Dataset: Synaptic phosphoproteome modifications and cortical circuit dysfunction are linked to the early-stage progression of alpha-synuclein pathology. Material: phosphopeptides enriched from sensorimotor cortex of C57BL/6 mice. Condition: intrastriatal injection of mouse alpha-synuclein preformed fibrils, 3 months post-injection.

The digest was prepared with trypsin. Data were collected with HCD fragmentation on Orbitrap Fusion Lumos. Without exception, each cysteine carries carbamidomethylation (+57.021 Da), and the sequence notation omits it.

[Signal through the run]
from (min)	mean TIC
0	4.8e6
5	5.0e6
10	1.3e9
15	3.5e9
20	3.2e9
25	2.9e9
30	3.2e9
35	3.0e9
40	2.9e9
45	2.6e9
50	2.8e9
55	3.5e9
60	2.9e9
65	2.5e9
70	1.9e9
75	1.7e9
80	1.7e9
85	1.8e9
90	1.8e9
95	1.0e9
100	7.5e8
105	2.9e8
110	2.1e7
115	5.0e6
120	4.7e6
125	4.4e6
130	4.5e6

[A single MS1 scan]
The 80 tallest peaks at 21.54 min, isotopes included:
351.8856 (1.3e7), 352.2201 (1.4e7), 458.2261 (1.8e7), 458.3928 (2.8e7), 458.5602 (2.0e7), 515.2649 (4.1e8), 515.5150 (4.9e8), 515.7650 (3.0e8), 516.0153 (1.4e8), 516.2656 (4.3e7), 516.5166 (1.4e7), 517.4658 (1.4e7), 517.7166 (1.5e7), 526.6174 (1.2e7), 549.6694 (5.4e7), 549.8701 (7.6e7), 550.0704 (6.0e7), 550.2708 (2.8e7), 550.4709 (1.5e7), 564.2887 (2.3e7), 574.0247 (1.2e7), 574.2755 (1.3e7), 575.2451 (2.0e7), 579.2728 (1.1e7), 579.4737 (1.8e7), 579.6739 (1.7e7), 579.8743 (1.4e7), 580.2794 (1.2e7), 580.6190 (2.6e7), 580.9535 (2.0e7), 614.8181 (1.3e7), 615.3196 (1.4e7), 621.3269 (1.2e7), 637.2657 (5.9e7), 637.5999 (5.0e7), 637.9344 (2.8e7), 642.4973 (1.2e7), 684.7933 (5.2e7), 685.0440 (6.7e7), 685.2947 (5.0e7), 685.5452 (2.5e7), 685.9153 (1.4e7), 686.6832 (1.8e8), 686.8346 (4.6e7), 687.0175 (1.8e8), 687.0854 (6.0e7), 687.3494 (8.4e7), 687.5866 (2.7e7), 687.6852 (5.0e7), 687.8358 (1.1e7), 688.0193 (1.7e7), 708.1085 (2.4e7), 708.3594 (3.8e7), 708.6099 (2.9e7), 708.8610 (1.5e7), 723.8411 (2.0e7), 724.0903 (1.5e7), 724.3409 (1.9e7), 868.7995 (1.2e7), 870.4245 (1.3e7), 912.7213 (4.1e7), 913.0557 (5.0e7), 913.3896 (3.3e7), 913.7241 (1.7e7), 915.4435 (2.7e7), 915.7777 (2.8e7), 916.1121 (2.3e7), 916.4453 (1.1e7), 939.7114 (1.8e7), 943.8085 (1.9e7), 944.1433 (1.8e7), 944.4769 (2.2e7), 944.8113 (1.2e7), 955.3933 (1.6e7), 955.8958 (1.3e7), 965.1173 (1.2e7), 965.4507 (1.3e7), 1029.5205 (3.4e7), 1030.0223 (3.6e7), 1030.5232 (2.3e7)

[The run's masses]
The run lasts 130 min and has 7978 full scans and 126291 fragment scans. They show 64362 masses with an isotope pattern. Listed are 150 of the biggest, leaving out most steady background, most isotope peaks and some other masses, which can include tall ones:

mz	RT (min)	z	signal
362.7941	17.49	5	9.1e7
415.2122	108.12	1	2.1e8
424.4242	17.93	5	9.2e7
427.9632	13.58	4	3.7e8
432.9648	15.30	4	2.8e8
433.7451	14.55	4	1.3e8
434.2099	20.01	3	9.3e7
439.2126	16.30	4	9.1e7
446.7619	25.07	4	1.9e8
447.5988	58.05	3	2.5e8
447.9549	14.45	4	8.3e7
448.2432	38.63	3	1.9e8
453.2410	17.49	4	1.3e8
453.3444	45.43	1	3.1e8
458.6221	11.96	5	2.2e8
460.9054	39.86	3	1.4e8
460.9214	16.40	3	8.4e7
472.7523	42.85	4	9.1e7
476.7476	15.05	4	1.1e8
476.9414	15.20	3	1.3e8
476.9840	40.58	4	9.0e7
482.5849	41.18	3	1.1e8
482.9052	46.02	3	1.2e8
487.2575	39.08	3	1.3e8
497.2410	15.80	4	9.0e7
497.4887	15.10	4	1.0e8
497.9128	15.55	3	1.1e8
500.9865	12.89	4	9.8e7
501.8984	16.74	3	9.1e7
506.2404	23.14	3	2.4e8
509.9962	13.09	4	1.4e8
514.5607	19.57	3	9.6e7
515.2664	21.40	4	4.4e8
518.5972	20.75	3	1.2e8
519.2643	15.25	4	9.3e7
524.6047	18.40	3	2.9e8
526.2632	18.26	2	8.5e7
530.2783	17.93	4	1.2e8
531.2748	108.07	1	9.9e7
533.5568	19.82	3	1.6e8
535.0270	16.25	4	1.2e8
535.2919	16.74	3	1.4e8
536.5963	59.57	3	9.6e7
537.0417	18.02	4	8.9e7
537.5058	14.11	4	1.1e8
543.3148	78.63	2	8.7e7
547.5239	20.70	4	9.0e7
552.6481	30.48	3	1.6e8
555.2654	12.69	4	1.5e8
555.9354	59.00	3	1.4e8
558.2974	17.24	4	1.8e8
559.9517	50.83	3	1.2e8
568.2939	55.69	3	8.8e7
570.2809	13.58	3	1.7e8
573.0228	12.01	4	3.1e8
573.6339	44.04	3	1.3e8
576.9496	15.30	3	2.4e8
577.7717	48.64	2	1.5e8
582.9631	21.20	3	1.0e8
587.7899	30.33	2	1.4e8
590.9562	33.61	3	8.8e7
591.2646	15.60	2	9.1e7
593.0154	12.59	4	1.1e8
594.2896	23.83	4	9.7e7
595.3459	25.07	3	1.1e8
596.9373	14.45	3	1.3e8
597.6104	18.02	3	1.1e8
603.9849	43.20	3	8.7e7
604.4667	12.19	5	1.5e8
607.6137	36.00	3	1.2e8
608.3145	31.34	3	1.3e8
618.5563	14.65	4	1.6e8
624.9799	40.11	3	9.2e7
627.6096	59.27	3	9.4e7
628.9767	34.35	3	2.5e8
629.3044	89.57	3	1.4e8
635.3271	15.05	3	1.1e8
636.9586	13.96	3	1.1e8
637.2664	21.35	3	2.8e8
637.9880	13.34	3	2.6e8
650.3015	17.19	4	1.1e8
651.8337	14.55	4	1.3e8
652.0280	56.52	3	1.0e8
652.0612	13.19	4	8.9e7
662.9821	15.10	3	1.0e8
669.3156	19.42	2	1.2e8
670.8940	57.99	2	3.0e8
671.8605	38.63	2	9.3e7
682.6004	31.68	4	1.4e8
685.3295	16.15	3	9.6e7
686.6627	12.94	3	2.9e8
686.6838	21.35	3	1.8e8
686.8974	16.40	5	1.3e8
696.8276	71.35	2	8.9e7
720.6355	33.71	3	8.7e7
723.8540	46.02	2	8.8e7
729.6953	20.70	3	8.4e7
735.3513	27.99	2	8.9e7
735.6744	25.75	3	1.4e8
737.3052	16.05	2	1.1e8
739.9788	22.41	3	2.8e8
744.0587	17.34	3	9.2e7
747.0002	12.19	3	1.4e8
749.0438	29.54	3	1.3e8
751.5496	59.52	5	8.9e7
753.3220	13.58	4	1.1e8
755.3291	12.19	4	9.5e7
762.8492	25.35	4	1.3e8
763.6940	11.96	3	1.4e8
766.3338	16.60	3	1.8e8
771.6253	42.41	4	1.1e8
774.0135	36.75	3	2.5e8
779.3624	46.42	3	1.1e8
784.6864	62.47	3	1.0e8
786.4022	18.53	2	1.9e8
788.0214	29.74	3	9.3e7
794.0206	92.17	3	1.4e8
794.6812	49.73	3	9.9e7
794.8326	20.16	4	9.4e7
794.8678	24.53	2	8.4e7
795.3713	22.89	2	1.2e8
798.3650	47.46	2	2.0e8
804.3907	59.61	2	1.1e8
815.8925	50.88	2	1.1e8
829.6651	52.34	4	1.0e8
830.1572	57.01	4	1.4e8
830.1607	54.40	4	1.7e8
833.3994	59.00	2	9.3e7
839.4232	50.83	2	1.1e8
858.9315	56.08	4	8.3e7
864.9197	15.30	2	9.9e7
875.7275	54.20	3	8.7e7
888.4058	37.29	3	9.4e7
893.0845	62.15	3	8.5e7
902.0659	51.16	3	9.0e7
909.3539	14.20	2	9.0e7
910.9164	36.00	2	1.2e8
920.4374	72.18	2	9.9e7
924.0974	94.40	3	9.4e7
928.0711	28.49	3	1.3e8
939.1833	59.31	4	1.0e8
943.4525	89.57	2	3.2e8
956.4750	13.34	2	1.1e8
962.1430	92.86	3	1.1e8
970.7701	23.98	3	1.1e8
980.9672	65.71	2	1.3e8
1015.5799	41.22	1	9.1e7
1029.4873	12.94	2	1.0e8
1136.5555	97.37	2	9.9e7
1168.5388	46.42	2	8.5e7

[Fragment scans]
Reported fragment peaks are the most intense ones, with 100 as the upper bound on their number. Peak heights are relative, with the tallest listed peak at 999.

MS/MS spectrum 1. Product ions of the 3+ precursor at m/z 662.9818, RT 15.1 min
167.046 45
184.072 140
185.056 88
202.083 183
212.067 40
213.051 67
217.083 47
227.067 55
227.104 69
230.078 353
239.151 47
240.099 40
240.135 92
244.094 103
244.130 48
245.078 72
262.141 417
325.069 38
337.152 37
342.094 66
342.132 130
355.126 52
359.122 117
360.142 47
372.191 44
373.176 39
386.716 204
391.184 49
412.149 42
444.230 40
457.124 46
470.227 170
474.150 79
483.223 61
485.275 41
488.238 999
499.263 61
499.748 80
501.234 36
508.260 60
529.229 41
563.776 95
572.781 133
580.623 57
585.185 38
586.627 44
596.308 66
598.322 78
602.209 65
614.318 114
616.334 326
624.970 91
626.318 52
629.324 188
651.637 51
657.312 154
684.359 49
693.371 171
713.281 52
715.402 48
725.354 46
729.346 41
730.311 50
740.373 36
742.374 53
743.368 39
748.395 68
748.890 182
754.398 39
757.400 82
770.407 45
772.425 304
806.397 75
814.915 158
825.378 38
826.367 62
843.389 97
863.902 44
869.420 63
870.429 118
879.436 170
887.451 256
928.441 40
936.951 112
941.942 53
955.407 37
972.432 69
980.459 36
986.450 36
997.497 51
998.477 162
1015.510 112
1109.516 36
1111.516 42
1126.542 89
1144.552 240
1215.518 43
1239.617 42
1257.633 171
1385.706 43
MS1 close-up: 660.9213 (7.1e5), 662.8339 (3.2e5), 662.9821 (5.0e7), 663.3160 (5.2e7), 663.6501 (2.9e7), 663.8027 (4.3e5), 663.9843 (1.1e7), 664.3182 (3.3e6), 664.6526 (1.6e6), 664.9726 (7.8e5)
Marked peaks:
m/z 262.141: y2
m/z 391.184: y3
m/z 488.238: y4
m/z 616.334: y5
m/z 715.402: y6
m/z 772.425: y7
m/z 386.716: y7 2+
m/z 887.451: y8
m/z 444.230: y8 2+
m/z 1015.510: y9
m/z 508.260: y9 2+
m/z 1144.552: y10
m/z 572.781: y10 2+
m/z 1257.633: y11
m/z 629.324: y11 2+
m/z 693.371: y12 2+
m/z 757.400: y13 2+
m/z 814.915: y14 2+
m/z 879.436: y15 2+
m/z 586.627: y15 3+
m/z 936.951: y16 2+
m/z 624.970: y16 3+
m/z 230.078: b2
m/z 359.122: b3
m/z 474.150: b4
m/z 602.209: b5
m/z 730.311: b6
m/z 843.389: b7
m/z 972.432: b8
m/z 1215.518: b10
m/z 244.130: y2-H2O
m/z 373.176: y3-H2O
m/z 470.227: y4-H2O
m/z 598.322: y5-H2O
m/z 870.429: y8-NH3
m/z 997.497: y9-H2O
m/z 998.477: y9-NH3
m/z 499.748: y9-NH3 2+
m/z 1126.542: y10-H2O
m/z 563.776: y10-H2O 2+
m/z 1239.617: y11-H2O
m/z 684.359: y12-H2O 2+
m/z 748.395: y13-H2O 2+
m/z 748.890: y13-NH3 2+
m/z 806.397: y14-NH3 2+
m/z 928.441: y16-NH3 2+
m/z 212.067: b2-H2O
m/z 213.051: b2-NH3
m/z 342.094: b3-NH3
m/z 457.124: b4-NH3
m/z 585.185: b5-NH3
m/z 713.281: b6-NH3
m/z 825.378: b7-H2O
m/z 826.367: b7-NH3
m/z 955.407: b8-NH3
m/z 202.083: a2
m/z 657.312: prec-NH3 3+
m/z 217.083: int. DE-CO
m/z 227.067: int. DE-H2O
m/z 227.104: int. PE
m/z 244.094: int. DQ
m/z 245.078: int. DE
m/z 342.132: int. PED
m/z 372.191: int. DQK
m/z 485.275: int. DQKI
m/z 501.234: int. EDQK
Best match: NDEDQKIEQDGVKPEDK
Probability: 0.99

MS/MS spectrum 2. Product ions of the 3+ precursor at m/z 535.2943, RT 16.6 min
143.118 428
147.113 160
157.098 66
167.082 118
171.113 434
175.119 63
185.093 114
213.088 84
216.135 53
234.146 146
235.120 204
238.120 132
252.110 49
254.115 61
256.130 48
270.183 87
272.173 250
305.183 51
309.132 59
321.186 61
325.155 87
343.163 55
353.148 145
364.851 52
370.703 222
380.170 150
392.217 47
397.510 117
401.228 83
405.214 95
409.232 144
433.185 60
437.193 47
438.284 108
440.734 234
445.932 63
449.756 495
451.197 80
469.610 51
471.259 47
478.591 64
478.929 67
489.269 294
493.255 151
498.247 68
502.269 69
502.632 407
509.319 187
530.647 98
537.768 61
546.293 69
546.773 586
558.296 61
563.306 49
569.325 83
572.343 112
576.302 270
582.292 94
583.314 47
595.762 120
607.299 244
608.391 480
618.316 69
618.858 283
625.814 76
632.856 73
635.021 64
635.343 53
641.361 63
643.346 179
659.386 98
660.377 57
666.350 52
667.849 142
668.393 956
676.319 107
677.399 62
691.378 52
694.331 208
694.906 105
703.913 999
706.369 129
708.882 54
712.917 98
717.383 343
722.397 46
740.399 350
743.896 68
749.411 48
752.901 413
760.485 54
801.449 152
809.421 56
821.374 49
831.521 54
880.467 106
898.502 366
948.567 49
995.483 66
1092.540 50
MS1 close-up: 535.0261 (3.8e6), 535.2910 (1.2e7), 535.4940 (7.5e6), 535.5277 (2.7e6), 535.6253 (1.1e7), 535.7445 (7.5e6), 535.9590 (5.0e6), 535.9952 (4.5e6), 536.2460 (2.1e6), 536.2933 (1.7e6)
Marked peaks:
m/z 147.113: y1
m/z 234.146: y2
m/z 305.183: y3
m/z 392.217: y4
m/z 489.269: y5
m/z 576.302: y6
m/z 801.449: y8
m/z 401.228: y8 2+
m/z 898.502: y9
m/z 449.756: y9 2+
m/z 618.316: y11 2+
m/z 667.849: y12 2+
m/z 717.383: y13 2+
m/z 478.591: y13 3+
m/z 752.901: y14 2+
m/z 502.269: y14 3+
m/z 171.113: b2
m/z 270.183: b3
m/z 706.369: b6
m/z 216.135: y2-H2O
m/z 471.259: y5-H2O
m/z 569.325: y11-H3PO4 2+
m/z 618.858: y12-H3PO4 2+
m/z 668.393: y13-H3PO4 2+
m/z 703.913: y14-H3PO4 2+
m/z 743.896: y14-H2O 2+
m/z 608.391: b6-H3PO4
m/z 509.319: b10-H3PO4 2+
m/z 143.118: a2
m/z 502.632: prec-H3PO4 3+
m/z 157.098: int. SP-CO
m/z 167.082: int. SP-H2O
m/z 185.093: int. SP
m/z 238.120: int. PSA-H2O
m/z 256.130: int. PSA
m/z 343.163: int. SPSA
m/z 437.193: int. VRT[+79.9663]
m/z 478.929: y13 3+ isotope
Best match: VAVVRT[+79.9663]PPKSPSASK
Probability: 0.90

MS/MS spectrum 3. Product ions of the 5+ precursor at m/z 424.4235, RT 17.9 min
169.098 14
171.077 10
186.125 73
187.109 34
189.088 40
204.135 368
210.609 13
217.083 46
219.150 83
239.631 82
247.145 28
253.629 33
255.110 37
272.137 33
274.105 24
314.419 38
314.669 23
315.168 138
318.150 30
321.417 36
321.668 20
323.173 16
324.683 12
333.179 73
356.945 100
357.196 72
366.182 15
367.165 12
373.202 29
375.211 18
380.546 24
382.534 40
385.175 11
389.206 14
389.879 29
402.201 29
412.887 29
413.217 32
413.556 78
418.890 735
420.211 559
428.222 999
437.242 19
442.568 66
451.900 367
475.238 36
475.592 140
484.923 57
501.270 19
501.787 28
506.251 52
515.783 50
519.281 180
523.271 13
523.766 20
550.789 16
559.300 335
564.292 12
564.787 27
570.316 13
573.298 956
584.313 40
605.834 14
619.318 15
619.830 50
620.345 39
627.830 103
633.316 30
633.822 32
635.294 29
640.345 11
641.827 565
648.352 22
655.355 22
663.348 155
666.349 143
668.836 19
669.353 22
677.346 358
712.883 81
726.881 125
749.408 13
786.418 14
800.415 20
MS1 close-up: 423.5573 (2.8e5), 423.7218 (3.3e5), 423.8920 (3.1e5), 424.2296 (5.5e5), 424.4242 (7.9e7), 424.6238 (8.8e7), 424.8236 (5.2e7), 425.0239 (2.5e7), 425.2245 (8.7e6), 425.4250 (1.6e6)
Marked peaks:
m/z 204.135: y2
m/z 333.179: y3
m/z 420.211: y4
m/z 210.609: y4 2+
m/z 519.281: y5
m/z 666.349: y6
m/z 272.137: b2
m/z 506.251: b4
m/z 253.629: b4 2+
m/z 635.294: b5
m/z 318.150: b5 2+
m/z 475.238: b8 2+
m/z 523.766: b9 2+
m/z 573.298: b10 2+
m/z 382.534: b10 3+
m/z 641.827: b11 2+
m/z 428.222: b11 3+
m/z 677.346: b12 2+
m/z 451.900: b12 3+
m/z 726.881: b13 2+
m/z 484.923: b13 3+
m/z 800.415: b14 2+
m/z 186.125: y2-H2O
m/z 187.109: y2-NH3
m/z 315.168: y3-H2O
m/z 402.201: y4-H2O
m/z 501.270: y5-H2O
m/z 255.110: b2-NH3
m/z 564.292: b10-H2O 2+
m/z 564.787: b10-NH3 2+
m/z 633.316: b11-NH3 2+
m/z 668.836: b12-NH3 2+
m/z 189.088: int. SE-CO
m/z 217.083: int. SE
m/z 219.150: int. VF-CO
m/z 247.145: int. VF
m/z 274.105: int. SEG
m/z 633.822: b11-NH3 2+ isotope
Best match: DRPHEGTRPVHAVFVSEGK
Probability: 0.99

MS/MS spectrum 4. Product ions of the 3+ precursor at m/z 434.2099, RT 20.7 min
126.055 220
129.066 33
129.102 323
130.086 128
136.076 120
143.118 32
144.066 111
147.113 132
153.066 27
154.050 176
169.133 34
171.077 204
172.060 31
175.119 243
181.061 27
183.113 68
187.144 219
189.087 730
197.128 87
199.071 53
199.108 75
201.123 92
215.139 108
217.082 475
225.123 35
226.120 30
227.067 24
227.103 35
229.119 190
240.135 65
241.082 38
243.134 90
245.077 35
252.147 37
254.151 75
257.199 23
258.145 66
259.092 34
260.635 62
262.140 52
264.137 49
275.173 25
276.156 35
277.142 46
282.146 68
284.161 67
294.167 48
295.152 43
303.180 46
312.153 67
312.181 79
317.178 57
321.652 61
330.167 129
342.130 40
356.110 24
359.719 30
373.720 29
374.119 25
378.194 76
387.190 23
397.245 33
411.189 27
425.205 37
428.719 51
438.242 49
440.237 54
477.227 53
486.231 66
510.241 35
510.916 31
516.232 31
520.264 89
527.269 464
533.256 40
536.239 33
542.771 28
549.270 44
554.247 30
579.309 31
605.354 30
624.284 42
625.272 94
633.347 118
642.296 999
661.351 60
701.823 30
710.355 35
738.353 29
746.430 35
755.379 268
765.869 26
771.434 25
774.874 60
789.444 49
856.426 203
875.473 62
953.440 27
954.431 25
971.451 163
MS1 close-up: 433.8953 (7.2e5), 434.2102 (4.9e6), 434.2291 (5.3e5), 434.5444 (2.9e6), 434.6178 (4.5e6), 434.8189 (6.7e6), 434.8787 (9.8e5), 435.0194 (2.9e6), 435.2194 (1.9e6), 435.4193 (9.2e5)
Marked peaks:
m/z 175.119: y1
m/z 312.181: y2
m/z 440.237: y3
m/z 527.269: y4
m/z 264.137: y4 2+
m/z 642.296: y5
m/z 321.652: y5 2+
m/z 755.379: y6
m/z 378.194: y6 2+
m/z 856.426: y7
m/z 428.719: y7 2+
m/z 971.451: y8
m/z 486.231: y8 2+
m/z 542.771: y9 2+
m/z 217.082: b2
m/z 330.167: b3
m/z 295.152: y2-NH3
m/z 510.241: y4-NH3
m/z 624.284: y5-H2O
m/z 625.272: y5-NH3
m/z 738.353: y6-NH3
m/z 953.440: y8-H2O
m/z 954.431: y8-NH3
m/z 477.227: y8-H2O 2+
m/z 199.071: b2-H2O
m/z 312.153: b3-H2O
m/z 189.087: a2
m/z 187.144: int. TI-CO
m/z 197.128: int. TI-H2O
m/z 201.123: int. LD-CO
m/z 215.139: int. TI
m/z 225.123: int. EL-H2O
m/z 229.119: int. LD
m/z 243.134: int. EL
Best match: SELDTIDSQHR
Probability: 0.99
Probably co-isolated: HRPELIEYDK, 3+, precursor 433.90. Ions: y1 147.113, y2 262.140, b2 294.167, y3 425.205, b4 520.264, y4 554.247, b5 633.347, b6 746.430, b7 875.473

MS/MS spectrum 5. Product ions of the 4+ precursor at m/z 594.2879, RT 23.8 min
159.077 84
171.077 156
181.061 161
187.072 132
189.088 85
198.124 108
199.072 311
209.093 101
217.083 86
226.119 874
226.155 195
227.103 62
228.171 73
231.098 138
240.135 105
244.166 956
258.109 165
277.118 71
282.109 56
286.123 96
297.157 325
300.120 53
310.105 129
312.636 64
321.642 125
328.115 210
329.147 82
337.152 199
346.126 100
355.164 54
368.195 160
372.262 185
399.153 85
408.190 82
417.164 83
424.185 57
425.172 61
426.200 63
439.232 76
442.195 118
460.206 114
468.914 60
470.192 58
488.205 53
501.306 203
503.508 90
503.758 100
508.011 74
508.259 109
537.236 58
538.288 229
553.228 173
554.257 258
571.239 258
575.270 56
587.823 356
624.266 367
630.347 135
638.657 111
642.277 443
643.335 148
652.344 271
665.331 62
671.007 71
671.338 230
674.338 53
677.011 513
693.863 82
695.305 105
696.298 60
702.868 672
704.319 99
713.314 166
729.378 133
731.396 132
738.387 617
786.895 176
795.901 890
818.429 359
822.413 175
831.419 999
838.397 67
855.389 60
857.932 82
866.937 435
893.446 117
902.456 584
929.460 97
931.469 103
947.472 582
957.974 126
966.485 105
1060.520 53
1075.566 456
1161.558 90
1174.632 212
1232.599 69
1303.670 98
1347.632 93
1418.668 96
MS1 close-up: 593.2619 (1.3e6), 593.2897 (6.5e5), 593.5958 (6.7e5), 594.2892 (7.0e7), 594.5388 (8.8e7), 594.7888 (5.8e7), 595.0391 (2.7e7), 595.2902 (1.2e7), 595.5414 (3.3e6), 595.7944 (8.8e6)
Marked peaks:
m/z 244.166: y2
m/z 372.262: y3
m/z 501.306: y4
m/z 630.347: y5
m/z 731.396: y6
m/z 818.429: y7
m/z 947.472: y8
m/z 1075.566: y9
m/z 538.288: y9 2+
m/z 1174.632: y10
m/z 587.823: y10 2+
m/z 1303.670: y11
m/z 652.344: y11 2+
m/z 702.868: y12 2+
m/z 468.914: y12 3+
m/z 738.387: y13 2+
m/z 795.901: y14 2+
m/z 831.419: y15 2+
m/z 866.937: y16 2+
m/z 902.456: y17 2+
m/z 966.485: y18 2+
m/z 677.011: y19 3+
m/z 508.011: y19 4+
m/z 217.083: b2
m/z 346.126: b3
m/z 571.239: b5
m/z 642.277: b6
m/z 713.314: b7
m/z 226.155: y2-H2O
m/z 929.460: y8-H2O
m/z 643.335: y11-H2O 2+
m/z 693.863: y12-H2O 2+
m/z 729.378: y13-H2O 2+
m/z 786.895: y14-H2O 2+
m/z 822.413: y15-H2O 2+
m/z 857.932: y16-H2O 2+
m/z 893.446: y17-H2O 2+
m/z 957.974: y18-NH3 2+
m/z 199.072: b2-H2O
m/z 328.115: b3-H2O
m/z 425.172: b4-H2O
m/z 553.228: b5-H2O
m/z 624.266: b6-H2O
m/z 695.305: b7-H2O
m/z 189.088: a2
m/z 159.077: int. AD-CO
m/z 187.072: int. AD
m/z 198.124: int. PQ-CO
m/z 209.093: int. EP-H2O
m/z 226.119: int. PQ
m/z 227.103: int. EP
m/z 228.171: int. VK
m/z 231.098: int. TE
m/z 258.109: int. AAD
m/z 297.157: int. PQA
m/z 329.147: int. AAAD
m/z 337.152: int. EPQ-H2O
m/z 355.164: int. EPQ
m/z 368.195: int. PQAA
m/z 417.164: int. DATE
m/z 426.200: int. EPQA
m/z 439.232: int. PQAAA
m/z 442.195: int. SEPQ
m/z 554.257: int. PQAAAD
m/z 508.259: y19 4+ isotope
Best match: ESEPQAAADATEVKESTEEKPK
Probability: 0.99

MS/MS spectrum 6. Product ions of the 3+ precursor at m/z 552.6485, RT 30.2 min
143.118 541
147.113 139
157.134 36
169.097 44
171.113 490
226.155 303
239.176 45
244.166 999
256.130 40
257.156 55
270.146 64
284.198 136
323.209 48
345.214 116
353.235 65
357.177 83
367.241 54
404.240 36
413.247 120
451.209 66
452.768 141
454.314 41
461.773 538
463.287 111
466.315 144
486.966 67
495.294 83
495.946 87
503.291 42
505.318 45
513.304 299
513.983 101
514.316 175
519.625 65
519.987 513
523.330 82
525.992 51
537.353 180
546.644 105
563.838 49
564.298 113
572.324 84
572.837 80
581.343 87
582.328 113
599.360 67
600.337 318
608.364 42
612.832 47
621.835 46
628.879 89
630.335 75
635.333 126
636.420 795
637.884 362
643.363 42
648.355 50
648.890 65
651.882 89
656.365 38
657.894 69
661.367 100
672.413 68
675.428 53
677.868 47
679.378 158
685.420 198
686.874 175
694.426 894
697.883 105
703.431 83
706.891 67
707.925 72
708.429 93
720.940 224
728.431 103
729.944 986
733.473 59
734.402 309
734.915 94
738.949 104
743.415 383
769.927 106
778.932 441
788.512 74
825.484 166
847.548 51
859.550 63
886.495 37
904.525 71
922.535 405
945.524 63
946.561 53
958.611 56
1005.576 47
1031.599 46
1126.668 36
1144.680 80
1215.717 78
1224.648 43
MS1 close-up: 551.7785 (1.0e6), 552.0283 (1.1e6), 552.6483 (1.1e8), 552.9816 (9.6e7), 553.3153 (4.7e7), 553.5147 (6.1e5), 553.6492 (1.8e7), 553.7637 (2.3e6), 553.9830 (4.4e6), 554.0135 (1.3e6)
Marked peaks:
m/z 147.113: y1
m/z 244.166: y2
m/z 345.214: y3
m/z 513.304: y5
m/z 257.156: y5 2+
m/z 600.337: y6
m/z 728.431: y7
m/z 825.484: y8
m/z 413.247: y8 2+
m/z 922.535: y9
m/z 461.773: y9 2+
m/z 630.335: y11 2+
m/z 686.874: y12 2+
m/z 743.415: y13 2+
m/z 495.946: y13 3+
m/z 778.932: y14 2+
m/z 519.625: y14 3+
m/z 171.113: b2
m/z 284.198: b3
m/z 734.402: b6
m/z 572.324: b10 2+
m/z 656.365: b12 2+
m/z 706.891: b13 2+
m/z 226.155: y2-H2O
m/z 495.294: y5-H2O
m/z 582.328: y6-H2O
m/z 404.240: y8-H2O 2+
m/z 904.525: y9-H2O
m/z 452.768: y9-H2O 2+
m/z 1005.576: y10-H3PO4
m/z 503.291: y10-H3PO4 2+
m/z 581.343: y11-H3PO4 2+
m/z 637.884: y12-H3PO4 2+
m/z 677.868: y12-H2O 2+
m/z 694.426: y13-H3PO4 2+
m/z 729.944: y14-H3PO4 2+
m/z 769.927: y14-H2O 2+
m/z 636.420: b6-H3PO4
m/z 733.473: b7-H3PO4
m/z 367.241: b7-H3PO4 2+
m/z 523.330: b10-H3PO4 2+
m/z 657.894: b13-H3PO4 2+
m/z 697.883: b13-H2O 2+
m/z 143.118: a2
m/z 519.987: prec-H3PO4 3+
m/z 546.644: prec-H2O 3+
m/z 169.097: int. PA
m/z 256.130: int. SPA
m/z 270.146: int. PAT
m/z 323.209: int. PPK
m/z 357.177: int. SPAT
m/z 451.209: int. IRT[+79.9663]
m/z 454.314: int. AIIR
Best match: VAIIRT[+79.9663]PPKSPATPK
Probability: 0.99

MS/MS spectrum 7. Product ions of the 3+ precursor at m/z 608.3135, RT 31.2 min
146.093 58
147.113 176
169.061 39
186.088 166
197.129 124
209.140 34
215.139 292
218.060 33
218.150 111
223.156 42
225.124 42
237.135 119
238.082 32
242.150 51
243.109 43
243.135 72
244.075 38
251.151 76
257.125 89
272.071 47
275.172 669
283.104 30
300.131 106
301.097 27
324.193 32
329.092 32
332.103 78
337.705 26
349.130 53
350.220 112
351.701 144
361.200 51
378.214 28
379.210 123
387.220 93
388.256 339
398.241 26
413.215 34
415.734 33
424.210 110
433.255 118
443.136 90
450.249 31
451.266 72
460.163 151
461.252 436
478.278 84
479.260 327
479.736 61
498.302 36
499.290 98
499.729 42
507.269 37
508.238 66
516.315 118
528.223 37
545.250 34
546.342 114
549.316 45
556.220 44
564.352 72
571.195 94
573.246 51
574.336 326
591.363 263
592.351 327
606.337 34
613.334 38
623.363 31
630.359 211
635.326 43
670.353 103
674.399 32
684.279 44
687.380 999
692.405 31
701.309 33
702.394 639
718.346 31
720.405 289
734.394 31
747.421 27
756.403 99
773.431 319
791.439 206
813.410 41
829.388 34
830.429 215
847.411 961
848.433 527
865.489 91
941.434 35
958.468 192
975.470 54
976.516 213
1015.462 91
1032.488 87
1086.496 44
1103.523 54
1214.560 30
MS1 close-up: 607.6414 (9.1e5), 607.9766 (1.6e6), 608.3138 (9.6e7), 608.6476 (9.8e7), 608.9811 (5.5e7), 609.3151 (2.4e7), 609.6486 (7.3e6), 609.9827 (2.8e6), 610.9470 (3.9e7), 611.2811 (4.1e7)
Marked peaks:
m/z 147.113: y1
m/z 218.150: y2
m/z 275.172: y3
m/z 388.256: y4
m/z 516.315: y5
m/z 630.359: y6
m/z 687.380: y7
m/z 847.411: y8
m/z 424.210: y8 2+
m/z 975.470: y9
m/z 1032.488: y10
m/z 1103.523: y11
m/z 243.135: b2
m/z 479.260: b4
m/z 592.351: b5
m/z 720.405: b6
m/z 791.439: b7
m/z 976.516: b9
m/z 718.346: b13 2+
m/z 499.290: y5-NH3
m/z 613.334: y6-NH3
m/z 670.353: y7-NH3
m/z 1015.462: y10-NH3
m/z 508.238: y10-NH3 2+
m/z 1086.496: y11-NH3
m/z 1214.560: y12-NH3
m/z 225.124: b2-H2O
m/z 324.193: b3-H2O
m/z 461.252: b4-H2O
m/z 574.336: b5-H2O
m/z 702.394: b6-H2O
m/z 351.701: b6-H2O 2+
m/z 773.431: b7-H2O
m/z 387.220: b7-H2O 2+
m/z 415.734: b8-H2O 2+
m/z 215.139: a2
m/z 451.266: a4
m/z 564.352: a5
m/z 692.405: a6
m/z 186.088: int. GQ
m/z 209.140: int. VH-CO
m/z 218.060: int. CG
m/z 223.156: int. HI-CO
m/z 237.135: int. VH
m/z 242.150: int. IQ
m/z 243.109: int. NQ
m/z 251.151: int. HI
m/z 257.125: int. QAG
m/z 300.131: int. GNQ
m/z 332.103: int. CGN
m/z 350.220: int. IVH
m/z 379.210: int. HIQ
m/z 413.215: int. GNQI
m/z 450.249: int. HIQA
m/z 460.163: int. QCGN
m/z 478.278: int. VHIQ
Best match: EIVHIQAGQCGNQIGAK
Probability: 0.50
Could also be: EIVHLQAGQCGNQIGAK, probability 0.50

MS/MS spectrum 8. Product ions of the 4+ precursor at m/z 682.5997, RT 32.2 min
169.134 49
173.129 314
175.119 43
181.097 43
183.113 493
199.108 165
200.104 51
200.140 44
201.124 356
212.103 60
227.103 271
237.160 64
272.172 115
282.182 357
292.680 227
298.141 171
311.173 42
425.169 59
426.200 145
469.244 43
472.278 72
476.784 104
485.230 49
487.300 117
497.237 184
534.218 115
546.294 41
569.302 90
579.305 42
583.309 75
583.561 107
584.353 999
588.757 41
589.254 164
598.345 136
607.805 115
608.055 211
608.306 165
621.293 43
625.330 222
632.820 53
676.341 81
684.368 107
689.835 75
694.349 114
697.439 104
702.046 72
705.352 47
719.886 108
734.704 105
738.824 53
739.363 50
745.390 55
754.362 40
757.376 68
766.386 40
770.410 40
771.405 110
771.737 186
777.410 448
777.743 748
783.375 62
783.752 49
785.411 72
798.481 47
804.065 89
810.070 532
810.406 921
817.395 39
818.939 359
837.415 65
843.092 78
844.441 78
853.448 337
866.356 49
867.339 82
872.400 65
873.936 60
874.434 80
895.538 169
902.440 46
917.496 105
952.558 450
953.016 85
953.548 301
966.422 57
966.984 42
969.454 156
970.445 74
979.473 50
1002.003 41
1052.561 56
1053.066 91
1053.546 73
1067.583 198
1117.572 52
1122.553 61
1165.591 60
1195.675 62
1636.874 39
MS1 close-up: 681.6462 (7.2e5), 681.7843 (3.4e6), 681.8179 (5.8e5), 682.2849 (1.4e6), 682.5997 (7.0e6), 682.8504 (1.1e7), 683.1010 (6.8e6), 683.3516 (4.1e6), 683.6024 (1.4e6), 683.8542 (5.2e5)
Marked peaks:
m/z 175.119: y1
m/z 272.172: y2
m/z 487.300: y4
m/z 584.353: y5
m/z 292.680: y5 2+
m/z 697.439: y6
m/z 798.481: y7
m/z 895.538: y8
m/z 952.558: y9
m/z 476.784: y9 2+
m/z 1067.583: y10
m/z 1195.675: y11
m/z 598.345: y11 2+
m/z 684.368: y13 2+
m/z 719.886: y14 2+
m/z 770.410: y15 2+
m/z 1636.874: y16
m/z 818.939: y16 2+
m/z 546.294: y16 3+
m/z 902.440: y17 2+
m/z 1002.003: y19 2+
m/z 734.704: y21 3+
m/z 810.070: y23 3+
m/z 607.805: y23 4+
m/z 843.092: y24 3+
m/z 201.124: b2
m/z 853.448: y17-H3PO4 2+
m/z 917.496: y18-H3PO4 2+
m/z 953.016: y19-H3PO4 2+
m/z 1052.561: y21-H3PO4 2+
m/z 183.113: b2-H2O
m/z 282.182: b3-H2O
m/z 966.984: b20-H3PO4 2+
m/z 173.129: a2
m/z 181.097: int. PT-H2O
m/z 199.108: int. PT
m/z 200.104: int. AQ
m/z 200.140: int. AK
m/z 227.103: int. PE
m/z 298.141: int. PEA
m/z 426.200: int. PEAQ
m/z 497.237: int. PEAQA
m/z 625.330: int. PEAQAK
m/z 608.055: y23 4+ isotope
m/z 608.306: y23 4+ 2nd isotope
m/z 810.406: y23 3+ isotope
m/z 1053.066: y21-H3PO4 2+ isotope
Best match: VTVPEAQAKS[+79.9663]PTAGDKDGPTLPSKPR
Probability: 0.99

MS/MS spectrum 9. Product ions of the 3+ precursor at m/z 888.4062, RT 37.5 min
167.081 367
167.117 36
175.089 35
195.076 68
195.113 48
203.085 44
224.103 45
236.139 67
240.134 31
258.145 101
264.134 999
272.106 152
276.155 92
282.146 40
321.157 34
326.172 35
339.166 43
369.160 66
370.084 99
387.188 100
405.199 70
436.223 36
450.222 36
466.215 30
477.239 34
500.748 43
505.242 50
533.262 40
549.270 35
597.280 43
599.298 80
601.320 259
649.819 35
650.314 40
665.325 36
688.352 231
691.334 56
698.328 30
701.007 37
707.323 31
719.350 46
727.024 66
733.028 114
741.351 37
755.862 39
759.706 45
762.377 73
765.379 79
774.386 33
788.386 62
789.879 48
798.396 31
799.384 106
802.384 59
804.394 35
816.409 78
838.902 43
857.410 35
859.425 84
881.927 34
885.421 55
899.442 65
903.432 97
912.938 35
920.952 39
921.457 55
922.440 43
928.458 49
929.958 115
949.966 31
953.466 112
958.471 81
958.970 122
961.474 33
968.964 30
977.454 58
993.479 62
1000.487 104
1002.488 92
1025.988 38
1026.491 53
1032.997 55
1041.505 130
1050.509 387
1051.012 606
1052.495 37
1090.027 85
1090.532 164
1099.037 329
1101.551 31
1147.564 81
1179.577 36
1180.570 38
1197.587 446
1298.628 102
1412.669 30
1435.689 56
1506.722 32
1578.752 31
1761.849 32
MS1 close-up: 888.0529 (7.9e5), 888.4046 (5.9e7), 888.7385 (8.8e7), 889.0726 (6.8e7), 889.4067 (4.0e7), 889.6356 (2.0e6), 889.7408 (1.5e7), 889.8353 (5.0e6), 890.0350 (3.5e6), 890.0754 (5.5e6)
Marked peaks:
m/z 276.155: y2
m/z 405.199: y3
m/z 601.320: y5
m/z 688.352: y6
m/z 816.409: y7
m/z 953.466: y8
m/z 477.239: y8 2+
m/z 1197.587: y10
m/z 599.298: y10 2+
m/z 1298.628: y11
m/z 649.819: y11 2+
m/z 1435.689: y12
m/z 1506.722: y13
m/z 1761.849: y16
m/z 929.958: y17 2+
m/z 958.471: y18 2+
m/z 1050.509: y20 2+
m/z 1099.037: y21 2+
m/z 1147.564: y22 2+
m/z 765.379: y22 3+
m/z 203.085: b2
m/z 370.084: b3
m/z 258.145: y2-H2O
m/z 387.188: y3-H2O
m/z 798.396: y7-H2O
m/z 799.384: y7-NH3
m/z 1179.577: y10-H2O
m/z 1180.570: y10-NH3
m/z 920.952: y17-H2O 2+
m/z 949.966: y18-NH3 2+
m/z 993.479: y19-NH3 2+
m/z 1041.505: y20-H2O 2+
m/z 1090.027: y21-H2O 2+
m/z 1090.532: y21-NH3 2+
m/z 272.106: b3-H3PO4
m/z 369.160: b4-H3PO4
m/z 466.215: b5-H3PO4
m/z 707.323: b8-H3PO4
m/z 175.089: a2
m/z 167.117: int. PP-CO
m/z 195.113: int. PP
m/z 264.134: int. PPS-H2O
m/z 282.146: int. PPS
m/z 326.172: int. PVE
m/z 339.166: int. PPSG
m/z 436.223: int. PPPSG
m/z 597.280: int. PFHQS
m/z 921.457: y17-H2O 2+ isotope
m/z 958.970: y18 2+ isotope
m/z 1051.012: y20 2+ isotope
Best match: MAS[+79.9663]PPPSGPPSAAHTPFHQSPVEEK
Probability: 0.99

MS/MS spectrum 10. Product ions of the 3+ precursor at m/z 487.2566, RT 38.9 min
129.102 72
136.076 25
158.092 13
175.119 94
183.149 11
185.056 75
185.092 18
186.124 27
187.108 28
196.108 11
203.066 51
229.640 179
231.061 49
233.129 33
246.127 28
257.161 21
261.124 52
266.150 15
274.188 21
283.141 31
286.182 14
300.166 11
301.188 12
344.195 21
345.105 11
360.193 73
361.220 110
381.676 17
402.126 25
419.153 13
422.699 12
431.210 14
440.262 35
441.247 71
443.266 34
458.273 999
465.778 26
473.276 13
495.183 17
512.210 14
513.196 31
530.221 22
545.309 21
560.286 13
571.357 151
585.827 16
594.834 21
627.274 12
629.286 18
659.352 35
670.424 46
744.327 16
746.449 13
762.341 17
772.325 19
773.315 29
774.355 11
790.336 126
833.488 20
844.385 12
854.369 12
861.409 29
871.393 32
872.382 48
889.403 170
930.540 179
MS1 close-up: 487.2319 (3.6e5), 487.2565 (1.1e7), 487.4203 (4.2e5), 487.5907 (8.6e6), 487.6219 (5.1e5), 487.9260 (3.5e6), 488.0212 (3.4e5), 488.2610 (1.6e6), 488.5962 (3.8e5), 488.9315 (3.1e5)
Marked peaks:
m/z 175.119: y1
m/z 274.188: y2
m/z 361.220: y3
m/z 458.273: y4
m/z 229.640: y4 2+
m/z 571.357: y5
m/z 286.182: y5 2+
m/z 670.424: y6
m/z 833.488: y7
m/z 930.540: y8
m/z 465.778: y8 2+
m/z 231.061: b2
m/z 345.105: b3
m/z 402.126: b4
m/z 530.221: b5
m/z 627.274: b6
m/z 790.336: b7
m/z 889.403: b8
m/z 158.092: y1-NH3
m/z 257.161: y2-NH3
m/z 344.195: y3-NH3
m/z 440.262: y4-H2O
m/z 441.247: y4-NH3
m/z 512.210: b5-H2O
m/z 513.196: b5-NH3
m/z 772.325: b7-H2O
m/z 773.315: b7-NH3
m/z 871.393: b8-H2O
m/z 872.382: b8-NH3
m/z 203.066: a2
m/z 762.341: a7
m/z 861.409: a8
m/z 185.092: int. PS
m/z 186.124: int. GK
m/z 187.108: int. SV
m/z 233.129: int. PY-CO
m/z 261.124: int. PY
m/z 300.166: int. NGK
m/z 360.193: int. PYV
m/z 473.276: int. PYVL
m/z 136.076: immonium Y
Best match: DDNGKPYVLPSVR
Probability: 0.99

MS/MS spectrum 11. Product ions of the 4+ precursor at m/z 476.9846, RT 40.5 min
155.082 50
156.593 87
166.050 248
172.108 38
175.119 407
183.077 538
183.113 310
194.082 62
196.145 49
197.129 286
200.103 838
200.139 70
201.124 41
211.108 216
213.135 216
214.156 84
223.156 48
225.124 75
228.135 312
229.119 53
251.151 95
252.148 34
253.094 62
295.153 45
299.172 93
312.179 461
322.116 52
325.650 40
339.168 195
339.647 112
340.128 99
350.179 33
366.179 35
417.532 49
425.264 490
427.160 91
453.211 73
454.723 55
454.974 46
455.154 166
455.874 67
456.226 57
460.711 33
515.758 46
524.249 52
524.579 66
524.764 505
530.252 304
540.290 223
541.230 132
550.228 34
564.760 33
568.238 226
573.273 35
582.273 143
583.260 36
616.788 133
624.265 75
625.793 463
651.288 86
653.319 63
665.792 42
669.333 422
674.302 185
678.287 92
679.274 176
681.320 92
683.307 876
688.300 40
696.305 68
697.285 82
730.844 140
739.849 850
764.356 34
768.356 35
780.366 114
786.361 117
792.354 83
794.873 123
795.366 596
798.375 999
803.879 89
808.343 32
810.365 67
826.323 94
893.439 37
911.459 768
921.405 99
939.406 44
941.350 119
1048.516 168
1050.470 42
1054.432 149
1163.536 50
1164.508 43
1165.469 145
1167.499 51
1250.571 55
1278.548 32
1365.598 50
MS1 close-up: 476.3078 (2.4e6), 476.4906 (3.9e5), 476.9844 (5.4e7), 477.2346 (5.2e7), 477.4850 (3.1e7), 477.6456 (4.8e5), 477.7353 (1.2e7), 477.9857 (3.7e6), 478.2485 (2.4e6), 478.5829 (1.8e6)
Marked peaks:
m/z 175.119: y1
m/z 312.179: y2
m/z 156.593: y2 2+
m/z 425.264: y3
m/z 213.135: y3 2+
m/z 540.290: y4
m/z 669.333: y5
m/z 798.375: y6
m/z 911.459: y7
m/z 1048.516: y8
m/z 524.764: y8 2+
m/z 350.179: y8 3+
m/z 1163.536: y9
m/z 582.273: y9 2+
m/z 1250.571: y10
m/z 625.793: y10 2+
m/z 417.532: y10 3+
m/z 1365.598: y11
m/z 455.874: y11 3+
m/z 739.849: y12 2+
m/z 803.879: y13 2+
m/z 200.103: b2
m/z 299.172: b3
m/z 295.153: y2-NH3
m/z 780.366: y6-H2O
m/z 515.758: y8-H2O 2+
m/z 573.273: y9-H2O 2+
m/z 616.788: y10-H2O 2+
m/z 730.844: y12-H2O 2+
m/z 794.873: y13-H2O 2+
m/z 795.366: y13-NH3 2+
m/z 183.077: b2-NH3
m/z 172.108: a2
m/z 200.139: int. QV-CO
m/z 201.124: int. LD-CO
m/z 223.156: int. HL-CO
m/z 228.135: int. QV
m/z 229.119: int. LD
m/z 251.151: int. HL
m/z 253.094: int. DH
m/z 322.116: int. SDH-H2O
m/z 340.128: int. SDH
m/z 366.179: int. DHL
m/z 453.211: int. SDHL
m/z 455.154: int. DSDH
Best match: AQVQLDSDHLEEDIHR
Probability: 0.99

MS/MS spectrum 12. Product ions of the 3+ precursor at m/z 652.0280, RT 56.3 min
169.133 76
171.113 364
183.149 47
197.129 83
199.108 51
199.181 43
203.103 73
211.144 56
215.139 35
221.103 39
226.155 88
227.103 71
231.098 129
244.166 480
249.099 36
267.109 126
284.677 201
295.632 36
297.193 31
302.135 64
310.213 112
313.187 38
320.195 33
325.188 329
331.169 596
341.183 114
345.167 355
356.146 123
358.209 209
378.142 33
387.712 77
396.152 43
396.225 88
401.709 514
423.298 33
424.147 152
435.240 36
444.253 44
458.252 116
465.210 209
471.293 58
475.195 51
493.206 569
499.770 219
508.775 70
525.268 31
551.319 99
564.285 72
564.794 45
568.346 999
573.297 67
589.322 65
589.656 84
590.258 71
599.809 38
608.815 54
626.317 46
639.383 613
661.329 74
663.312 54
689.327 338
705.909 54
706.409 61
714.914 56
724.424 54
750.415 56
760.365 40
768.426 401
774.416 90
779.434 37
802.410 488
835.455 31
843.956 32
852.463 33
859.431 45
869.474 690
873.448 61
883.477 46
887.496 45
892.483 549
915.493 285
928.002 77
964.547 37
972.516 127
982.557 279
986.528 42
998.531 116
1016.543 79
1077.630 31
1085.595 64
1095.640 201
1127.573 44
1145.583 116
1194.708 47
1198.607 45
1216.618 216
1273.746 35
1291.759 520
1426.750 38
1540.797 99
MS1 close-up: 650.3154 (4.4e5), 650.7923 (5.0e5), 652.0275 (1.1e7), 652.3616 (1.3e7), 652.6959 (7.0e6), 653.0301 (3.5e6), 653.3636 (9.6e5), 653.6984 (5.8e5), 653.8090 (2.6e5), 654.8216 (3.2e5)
Marked peaks:
m/z 244.166: y2
m/z 358.209: y3
m/z 471.293: y4
m/z 568.346: y5
m/z 284.677: y5 2+
m/z 639.383: y6
m/z 320.195: y6 2+
m/z 768.426: y7
m/z 869.474: y8
m/z 435.240: y8 2+
m/z 982.557: y9
m/z 1095.640: y10
m/z 1194.708: y11
m/z 1291.759: y12
m/z 714.914: y13 2+
m/z 779.434: y14 2+
m/z 843.956: y15 2+
m/z 892.483: y16 2+
m/z 928.002: y17 2+
m/z 171.113: b2
m/z 663.312: b6
m/z 760.365: b7
m/z 859.431: b8
m/z 972.516: b9
m/z 1085.595: b10
m/z 226.155: y2-H2O
m/z 341.183: y3-NH3
m/z 551.319: y5-NH3
m/z 750.415: y7-H2O
m/z 964.547: y9-H2O
m/z 1077.630: y10-H2O
m/z 1273.746: y12-H2O
m/z 705.909: y13-H2O 2+
m/z 883.477: y16-H2O 2+
m/z 169.133: int. PV-CO
m/z 183.149: int. PL-CO
m/z 197.129: int. PV
m/z 199.108: int. PE-CO
m/z 203.103: int. TE-CO
m/z 211.144: int. PL
m/z 215.139: int. LT
m/z 227.103: int. PE
m/z 231.098: int. TE
m/z 249.099: int. EH-H2O
m/z 267.109: int. EH
m/z 302.135: int. TEA
m/z 310.213: int. PVL
m/z 325.188: int. PLN
m/z 356.146: int. PEE
m/z 378.142: int. EEH-H2O
m/z 396.152: int. EEH
m/z 396.225: int. APLN
m/z 423.298: int. PVLL
m/z 493.206: int. PEEH
m/z 590.258: int. PEEHP
m/z 689.327: int. PEEHPV
m/z 706.409: y13-H2O 2+ isotope
Best match: VAPEEHPVLLTEAPLNPK
Probability: 0.99

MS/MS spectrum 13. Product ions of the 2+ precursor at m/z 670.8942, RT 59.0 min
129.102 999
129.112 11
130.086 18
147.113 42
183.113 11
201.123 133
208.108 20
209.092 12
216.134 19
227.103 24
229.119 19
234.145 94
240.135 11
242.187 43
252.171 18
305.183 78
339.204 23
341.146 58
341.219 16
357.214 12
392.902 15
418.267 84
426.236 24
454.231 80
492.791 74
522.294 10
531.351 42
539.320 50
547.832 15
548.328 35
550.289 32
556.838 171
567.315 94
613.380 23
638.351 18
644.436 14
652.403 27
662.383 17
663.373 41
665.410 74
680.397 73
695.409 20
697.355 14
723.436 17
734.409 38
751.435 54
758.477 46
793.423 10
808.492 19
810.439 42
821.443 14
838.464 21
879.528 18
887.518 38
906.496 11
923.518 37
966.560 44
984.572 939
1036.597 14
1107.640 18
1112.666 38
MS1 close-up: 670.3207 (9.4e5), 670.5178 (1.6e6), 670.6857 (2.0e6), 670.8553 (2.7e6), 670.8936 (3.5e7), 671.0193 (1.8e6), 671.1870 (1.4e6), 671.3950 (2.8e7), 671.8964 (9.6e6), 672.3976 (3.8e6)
Marked peaks:
m/z 147.113: y1
m/z 234.145: y2
m/z 305.183: y3
m/z 418.267: y4
m/z 531.351: y5
m/z 644.436: y6
m/z 758.477: y7
m/z 887.518: y8
m/z 984.572: y9
m/z 492.791: y9 2+
m/z 1112.666: y10
m/z 556.838: y10 2+
m/z 613.380: y11 2+
m/z 229.119: b2
m/z 357.214: b3
m/z 697.355: b6
m/z 810.439: b7
m/z 923.518: b8
m/z 1036.597: b9
m/z 1107.640: b10
m/z 129.102: y1-H2O
m/z 130.086: y1-NH3
m/z 216.134: y2-H2O
m/z 966.560: y9-H2O
m/z 547.832: y10-H2O 2+
m/z 548.328: y10-NH3 2+
m/z 339.204: b3-H2O
m/z 906.496: b8-NH3
m/z 201.123: a2
m/z 662.383: prec-NH3 2+
m/z 209.092: int. PE-H2O
m/z 227.103: int. PE
m/z 242.187: int. LK
m/z 341.146: int. PEN
m/z 341.219: int. NLL
m/z 454.231: int. PENL
m/z 567.315: int. PENLL
m/z 680.397: int. PENLLL
Best match: DLKPENLLLASK
Probability: 0.99

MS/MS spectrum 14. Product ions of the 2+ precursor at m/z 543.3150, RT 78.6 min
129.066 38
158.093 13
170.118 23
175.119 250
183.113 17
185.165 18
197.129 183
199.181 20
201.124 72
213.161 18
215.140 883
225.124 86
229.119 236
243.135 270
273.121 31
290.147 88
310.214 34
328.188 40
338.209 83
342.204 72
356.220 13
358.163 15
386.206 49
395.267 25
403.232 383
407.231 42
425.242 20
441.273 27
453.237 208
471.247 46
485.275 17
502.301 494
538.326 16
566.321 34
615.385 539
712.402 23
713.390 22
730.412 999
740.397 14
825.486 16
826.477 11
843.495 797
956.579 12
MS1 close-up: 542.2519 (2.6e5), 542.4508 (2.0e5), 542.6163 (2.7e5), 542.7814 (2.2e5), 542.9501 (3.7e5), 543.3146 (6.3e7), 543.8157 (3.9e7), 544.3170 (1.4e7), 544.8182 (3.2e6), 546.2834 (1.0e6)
Marked peaks:
m/z 175.119: y1
m/z 290.147: y2
m/z 403.232: y3
m/z 502.301: y4
m/z 615.385: y5
m/z 730.412: y6
m/z 843.495: y7
m/z 956.579: y8
m/z 243.135: b2
m/z 356.220: b3
m/z 471.247: b4
m/z 158.093: y1-NH3
m/z 273.121: y2-NH3
m/z 386.206: y3-NH3
m/z 485.275: y4-NH3
m/z 712.402: y6-H2O
m/z 713.390: y6-NH3
m/z 825.486: y7-H2O
m/z 826.477: y7-NH3
m/z 225.124: b2-H2O
m/z 338.209: b3-H2O
m/z 453.237: b4-H2O
m/z 566.321: b5-H2O
m/z 215.140: a2
m/z 185.165: int. LV-CO
m/z 201.124: int. ID-CO
m/z 213.161: int. LV
m/z 229.119: int. ID
m/z 328.188: int. DLV
m/z 342.204: int. IID
m/z 441.273: int. IDLV
Best match: EIIDLVLDR
Probability: 0.99

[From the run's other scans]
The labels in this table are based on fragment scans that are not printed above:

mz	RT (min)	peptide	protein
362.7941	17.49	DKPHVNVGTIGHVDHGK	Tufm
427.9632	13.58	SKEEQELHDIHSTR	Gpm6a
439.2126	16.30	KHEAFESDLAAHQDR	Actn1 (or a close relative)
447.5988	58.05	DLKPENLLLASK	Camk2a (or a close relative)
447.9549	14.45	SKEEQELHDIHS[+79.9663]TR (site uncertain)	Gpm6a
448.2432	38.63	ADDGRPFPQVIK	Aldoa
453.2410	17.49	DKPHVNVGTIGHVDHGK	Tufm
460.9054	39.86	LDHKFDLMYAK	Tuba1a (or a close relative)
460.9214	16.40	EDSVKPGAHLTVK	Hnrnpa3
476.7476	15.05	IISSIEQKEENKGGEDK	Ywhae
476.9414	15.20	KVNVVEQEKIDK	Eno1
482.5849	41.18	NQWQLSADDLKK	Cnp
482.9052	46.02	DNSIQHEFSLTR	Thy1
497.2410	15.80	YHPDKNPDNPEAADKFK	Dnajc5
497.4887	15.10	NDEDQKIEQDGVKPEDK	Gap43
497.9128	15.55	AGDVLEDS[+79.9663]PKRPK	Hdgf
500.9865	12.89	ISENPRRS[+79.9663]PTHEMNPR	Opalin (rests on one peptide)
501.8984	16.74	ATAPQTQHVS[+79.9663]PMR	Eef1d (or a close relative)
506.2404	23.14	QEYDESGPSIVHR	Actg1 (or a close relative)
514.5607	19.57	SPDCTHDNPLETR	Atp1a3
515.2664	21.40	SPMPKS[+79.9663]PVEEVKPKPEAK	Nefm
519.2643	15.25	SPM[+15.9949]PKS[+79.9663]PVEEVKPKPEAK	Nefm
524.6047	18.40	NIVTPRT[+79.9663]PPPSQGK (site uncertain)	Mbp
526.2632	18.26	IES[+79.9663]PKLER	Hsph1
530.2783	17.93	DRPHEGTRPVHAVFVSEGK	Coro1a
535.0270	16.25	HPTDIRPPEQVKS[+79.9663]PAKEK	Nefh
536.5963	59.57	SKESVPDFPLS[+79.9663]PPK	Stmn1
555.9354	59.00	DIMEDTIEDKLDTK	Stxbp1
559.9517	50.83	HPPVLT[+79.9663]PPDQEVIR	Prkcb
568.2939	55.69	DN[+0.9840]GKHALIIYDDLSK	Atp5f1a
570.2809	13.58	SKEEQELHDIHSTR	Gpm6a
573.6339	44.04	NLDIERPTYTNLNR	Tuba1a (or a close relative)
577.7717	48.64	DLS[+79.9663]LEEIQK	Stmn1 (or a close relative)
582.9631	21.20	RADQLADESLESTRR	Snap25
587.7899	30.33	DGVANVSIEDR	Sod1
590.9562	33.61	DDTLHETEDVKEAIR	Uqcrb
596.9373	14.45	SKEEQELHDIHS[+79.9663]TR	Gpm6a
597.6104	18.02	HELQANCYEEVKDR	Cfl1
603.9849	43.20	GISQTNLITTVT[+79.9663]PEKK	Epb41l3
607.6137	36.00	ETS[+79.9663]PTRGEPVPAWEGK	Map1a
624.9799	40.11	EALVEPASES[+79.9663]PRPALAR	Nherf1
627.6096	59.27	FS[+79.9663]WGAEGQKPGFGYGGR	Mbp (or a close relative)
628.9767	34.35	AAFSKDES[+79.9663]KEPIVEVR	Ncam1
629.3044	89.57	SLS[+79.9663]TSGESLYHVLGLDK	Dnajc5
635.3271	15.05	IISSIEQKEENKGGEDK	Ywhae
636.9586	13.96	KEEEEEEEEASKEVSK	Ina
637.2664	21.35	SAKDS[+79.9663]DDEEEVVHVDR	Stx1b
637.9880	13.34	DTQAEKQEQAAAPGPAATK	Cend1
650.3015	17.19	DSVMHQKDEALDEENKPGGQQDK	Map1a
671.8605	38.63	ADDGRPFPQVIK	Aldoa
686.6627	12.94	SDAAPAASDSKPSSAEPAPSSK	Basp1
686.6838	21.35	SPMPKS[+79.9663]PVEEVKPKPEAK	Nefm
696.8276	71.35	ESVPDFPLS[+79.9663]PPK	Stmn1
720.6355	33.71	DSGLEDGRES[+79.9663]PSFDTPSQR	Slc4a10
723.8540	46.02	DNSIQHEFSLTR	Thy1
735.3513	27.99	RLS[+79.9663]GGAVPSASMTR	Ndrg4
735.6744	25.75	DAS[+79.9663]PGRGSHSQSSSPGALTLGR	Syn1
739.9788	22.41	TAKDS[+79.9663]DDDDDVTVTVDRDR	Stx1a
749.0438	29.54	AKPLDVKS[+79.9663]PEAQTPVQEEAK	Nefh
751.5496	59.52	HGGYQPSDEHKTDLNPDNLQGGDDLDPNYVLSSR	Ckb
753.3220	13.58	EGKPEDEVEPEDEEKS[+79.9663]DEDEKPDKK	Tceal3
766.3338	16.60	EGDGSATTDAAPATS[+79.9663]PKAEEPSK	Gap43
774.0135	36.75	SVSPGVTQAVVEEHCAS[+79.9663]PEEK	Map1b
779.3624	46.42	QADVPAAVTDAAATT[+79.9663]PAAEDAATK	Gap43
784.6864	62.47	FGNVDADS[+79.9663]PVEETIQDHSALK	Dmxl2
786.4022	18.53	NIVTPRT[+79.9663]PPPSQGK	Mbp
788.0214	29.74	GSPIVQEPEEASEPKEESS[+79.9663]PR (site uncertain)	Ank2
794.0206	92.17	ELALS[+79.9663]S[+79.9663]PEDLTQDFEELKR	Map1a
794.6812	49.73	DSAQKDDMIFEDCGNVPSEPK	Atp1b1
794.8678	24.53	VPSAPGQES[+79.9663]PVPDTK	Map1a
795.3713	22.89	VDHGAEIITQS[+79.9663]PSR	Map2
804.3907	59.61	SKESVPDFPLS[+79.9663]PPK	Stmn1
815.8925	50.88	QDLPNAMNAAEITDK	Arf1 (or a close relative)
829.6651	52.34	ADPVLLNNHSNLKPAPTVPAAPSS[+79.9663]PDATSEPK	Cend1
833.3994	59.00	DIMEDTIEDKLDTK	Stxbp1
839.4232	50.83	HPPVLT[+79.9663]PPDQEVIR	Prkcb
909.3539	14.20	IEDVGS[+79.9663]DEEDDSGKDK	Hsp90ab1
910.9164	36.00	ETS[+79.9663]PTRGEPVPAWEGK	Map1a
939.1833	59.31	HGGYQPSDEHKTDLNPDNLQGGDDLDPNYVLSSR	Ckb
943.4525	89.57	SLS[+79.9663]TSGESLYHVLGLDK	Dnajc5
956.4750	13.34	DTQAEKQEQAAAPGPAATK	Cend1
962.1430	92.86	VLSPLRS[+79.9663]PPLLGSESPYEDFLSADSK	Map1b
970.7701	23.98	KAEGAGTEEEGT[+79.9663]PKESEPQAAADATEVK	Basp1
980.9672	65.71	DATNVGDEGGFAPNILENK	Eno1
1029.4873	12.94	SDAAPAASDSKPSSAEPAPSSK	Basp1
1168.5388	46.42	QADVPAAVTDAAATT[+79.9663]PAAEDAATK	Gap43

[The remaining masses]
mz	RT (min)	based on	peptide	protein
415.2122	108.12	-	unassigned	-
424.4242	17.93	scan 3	DRPHEGTRPVHAVFVSEGK	Coro1a
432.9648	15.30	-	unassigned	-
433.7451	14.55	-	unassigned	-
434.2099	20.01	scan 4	SELDTIDSQHR	Slc1a2
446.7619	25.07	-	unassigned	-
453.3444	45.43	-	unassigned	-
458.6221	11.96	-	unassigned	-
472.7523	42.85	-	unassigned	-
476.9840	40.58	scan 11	AQVQLDSDHLEEDIHR	Nefm
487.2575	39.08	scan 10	DDNGKPYVLPSVR	Got2
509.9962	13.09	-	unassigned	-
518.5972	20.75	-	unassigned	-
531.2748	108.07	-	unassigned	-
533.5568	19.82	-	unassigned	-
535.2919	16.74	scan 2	VAVVRT[+79.9663]PPKSPSASK	Mapt
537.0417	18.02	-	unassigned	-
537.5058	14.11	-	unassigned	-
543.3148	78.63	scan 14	EIIDLVLDR	Tuba1a (or a close relative)
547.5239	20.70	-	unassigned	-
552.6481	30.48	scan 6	VAIIRT[+79.9663]PPKSPATPK	Map2
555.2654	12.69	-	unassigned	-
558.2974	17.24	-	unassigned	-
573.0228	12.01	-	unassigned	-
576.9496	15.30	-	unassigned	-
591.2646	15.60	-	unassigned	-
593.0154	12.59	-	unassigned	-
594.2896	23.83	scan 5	ESEPQAAADATEVKESTEEKPK	Basp1
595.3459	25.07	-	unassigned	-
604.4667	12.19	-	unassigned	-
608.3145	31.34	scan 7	EIVHIQAGQCGNQIGAK (I or L uncertain)	Tubb5 (or a close relative)
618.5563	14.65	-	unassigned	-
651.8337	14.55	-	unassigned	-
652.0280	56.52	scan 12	VAPEEHPVLLTEAPLNPK	Actg1 (or a close relative)
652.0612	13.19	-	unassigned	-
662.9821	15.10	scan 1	NDEDQKIEQDGVKPEDK	Gap43
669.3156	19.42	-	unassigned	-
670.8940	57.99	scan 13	DLKPENLLLASK	Camk2a (or a close relative)
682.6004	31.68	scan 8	VTVPEAQAKS[+79.9663]PTAGDKDGPTLPSKPR	Slc24a2
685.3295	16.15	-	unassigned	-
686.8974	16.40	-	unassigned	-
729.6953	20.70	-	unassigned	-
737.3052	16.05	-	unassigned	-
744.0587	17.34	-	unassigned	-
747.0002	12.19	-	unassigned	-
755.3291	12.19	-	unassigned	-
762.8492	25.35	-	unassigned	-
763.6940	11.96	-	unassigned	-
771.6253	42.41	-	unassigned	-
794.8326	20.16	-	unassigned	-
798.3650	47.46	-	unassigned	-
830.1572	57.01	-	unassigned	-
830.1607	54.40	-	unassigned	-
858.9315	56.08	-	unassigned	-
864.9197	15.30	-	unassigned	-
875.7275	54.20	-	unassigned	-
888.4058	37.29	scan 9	MAS[+79.9663]PPPSGPPSAAHTPFHQSPVEEK	Map1a
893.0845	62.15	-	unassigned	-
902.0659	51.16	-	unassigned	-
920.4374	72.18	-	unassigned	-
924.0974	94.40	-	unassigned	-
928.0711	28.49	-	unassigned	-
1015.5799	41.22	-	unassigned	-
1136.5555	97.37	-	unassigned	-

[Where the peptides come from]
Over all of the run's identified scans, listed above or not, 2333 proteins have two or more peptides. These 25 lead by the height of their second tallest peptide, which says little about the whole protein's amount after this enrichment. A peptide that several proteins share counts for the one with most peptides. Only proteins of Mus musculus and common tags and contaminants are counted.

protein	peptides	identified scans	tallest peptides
Myelin basic protein (Mbp, P04370)	15	95	3.9e8 2.9e8 1.6e8
Actin, cytoplasmic 2 (Actg1, P63260)	31	202	2.7e8 2.4e8 1.0e8
Tubulin alpha-1A chain (Tuba1a, P68369) (or a close relative)	34	232	3.4e8 1.4e8 1.3e8
Alpha-enolase (Eno1, P17182)	27	113	1.3e8 1.3e8 5.7e7
Microtubule-associated protein 1A (Map1a, Q9QYR6)	124	369	1.4e8 1.2e8 1.1e8
Microtubule-associated protein 2 (Map2, P20357)	77	229	1.6e8 1.2e8 7.5e7
Neurofilament heavy polypeptide (Nefh, P19246)	45	90	1.3e8 1.2e8 8.3e7
Microtubule-associated protein 1B (Map1b, P14873)	79	271	2.5e8 1.1e8 8.1e7
Brain acid soluble protein 1 (Basp1, Q91XV3)	20	122	2.9e8 1.1e8 9.7e7
Microtubule-associated protein tau (Mapt, P10637)	31	110	1.4e8 1.1e8 6.1e7
Neuromodulin (Gap43, P06837)	12	68	1.8e8 1.1e8 1.0e8
Stathmin (Stmn1, P54227)	13	60	1.5e8 1.1e8 8.9e7
Cell cycle exit and neuronal differentiation protein 1 (Cend1, Q9JKC6)	5	17	2.6e8 1.0e8 8.9e6
Neurofilament medium polypeptide (Nefm, P08553)	40	128	4.4e8 9.0e7 5.3e7
DnaJ homolog subfamily C member 5 (Dnajc5, P60904)	9	39	1.4e8 9.0e7 1.9e7
Neural cell adhesion molecule 1 (Ncam1, P13595)	31	95	2.5e8 8.2e7 6.9e7
Tubulin alpha-4A chain (Tuba4a, P68368)	8	19	9.8e7 8.2e7 1.8e7
Sodium/potassium-transporting ATPase subunit alpha-3 (Atp1a3, Q6PIC6)	60	289	9.6e7 8.1e7 7.9e7
Heat shock cognate 71 kDa protein (Hspa8, P63017)	32	83	8.6e7 8.1e7 6.0e7
Tubulin beta-5 chain (Tubb5, P99024)	35	153	1.3e8 7.7e7 2.7e7
Fructose-bisphosphate aldolase A (Aldoa, P05064)	25	83	1.9e8 7.7e7 4.1e7
Membrane-associated progesterone receptor component 1 (Pgrmc1, O55022)	8	21	7.9e7 7.6e7 6.0e6
Spectrin beta chain, non-erythrocytic 1 (Sptbn1, Q62261)	101	241	8.7e7 7.5e7 3.8e7
Sodium/potassium-transporting ATPase subunit beta-1 (Atp1b1, P14094)	16	53	9.9e7 7.1e7 4.0e7
Calreticulin (Calr, P14211)	14	45	6.8e7 6.8e7 3.5e7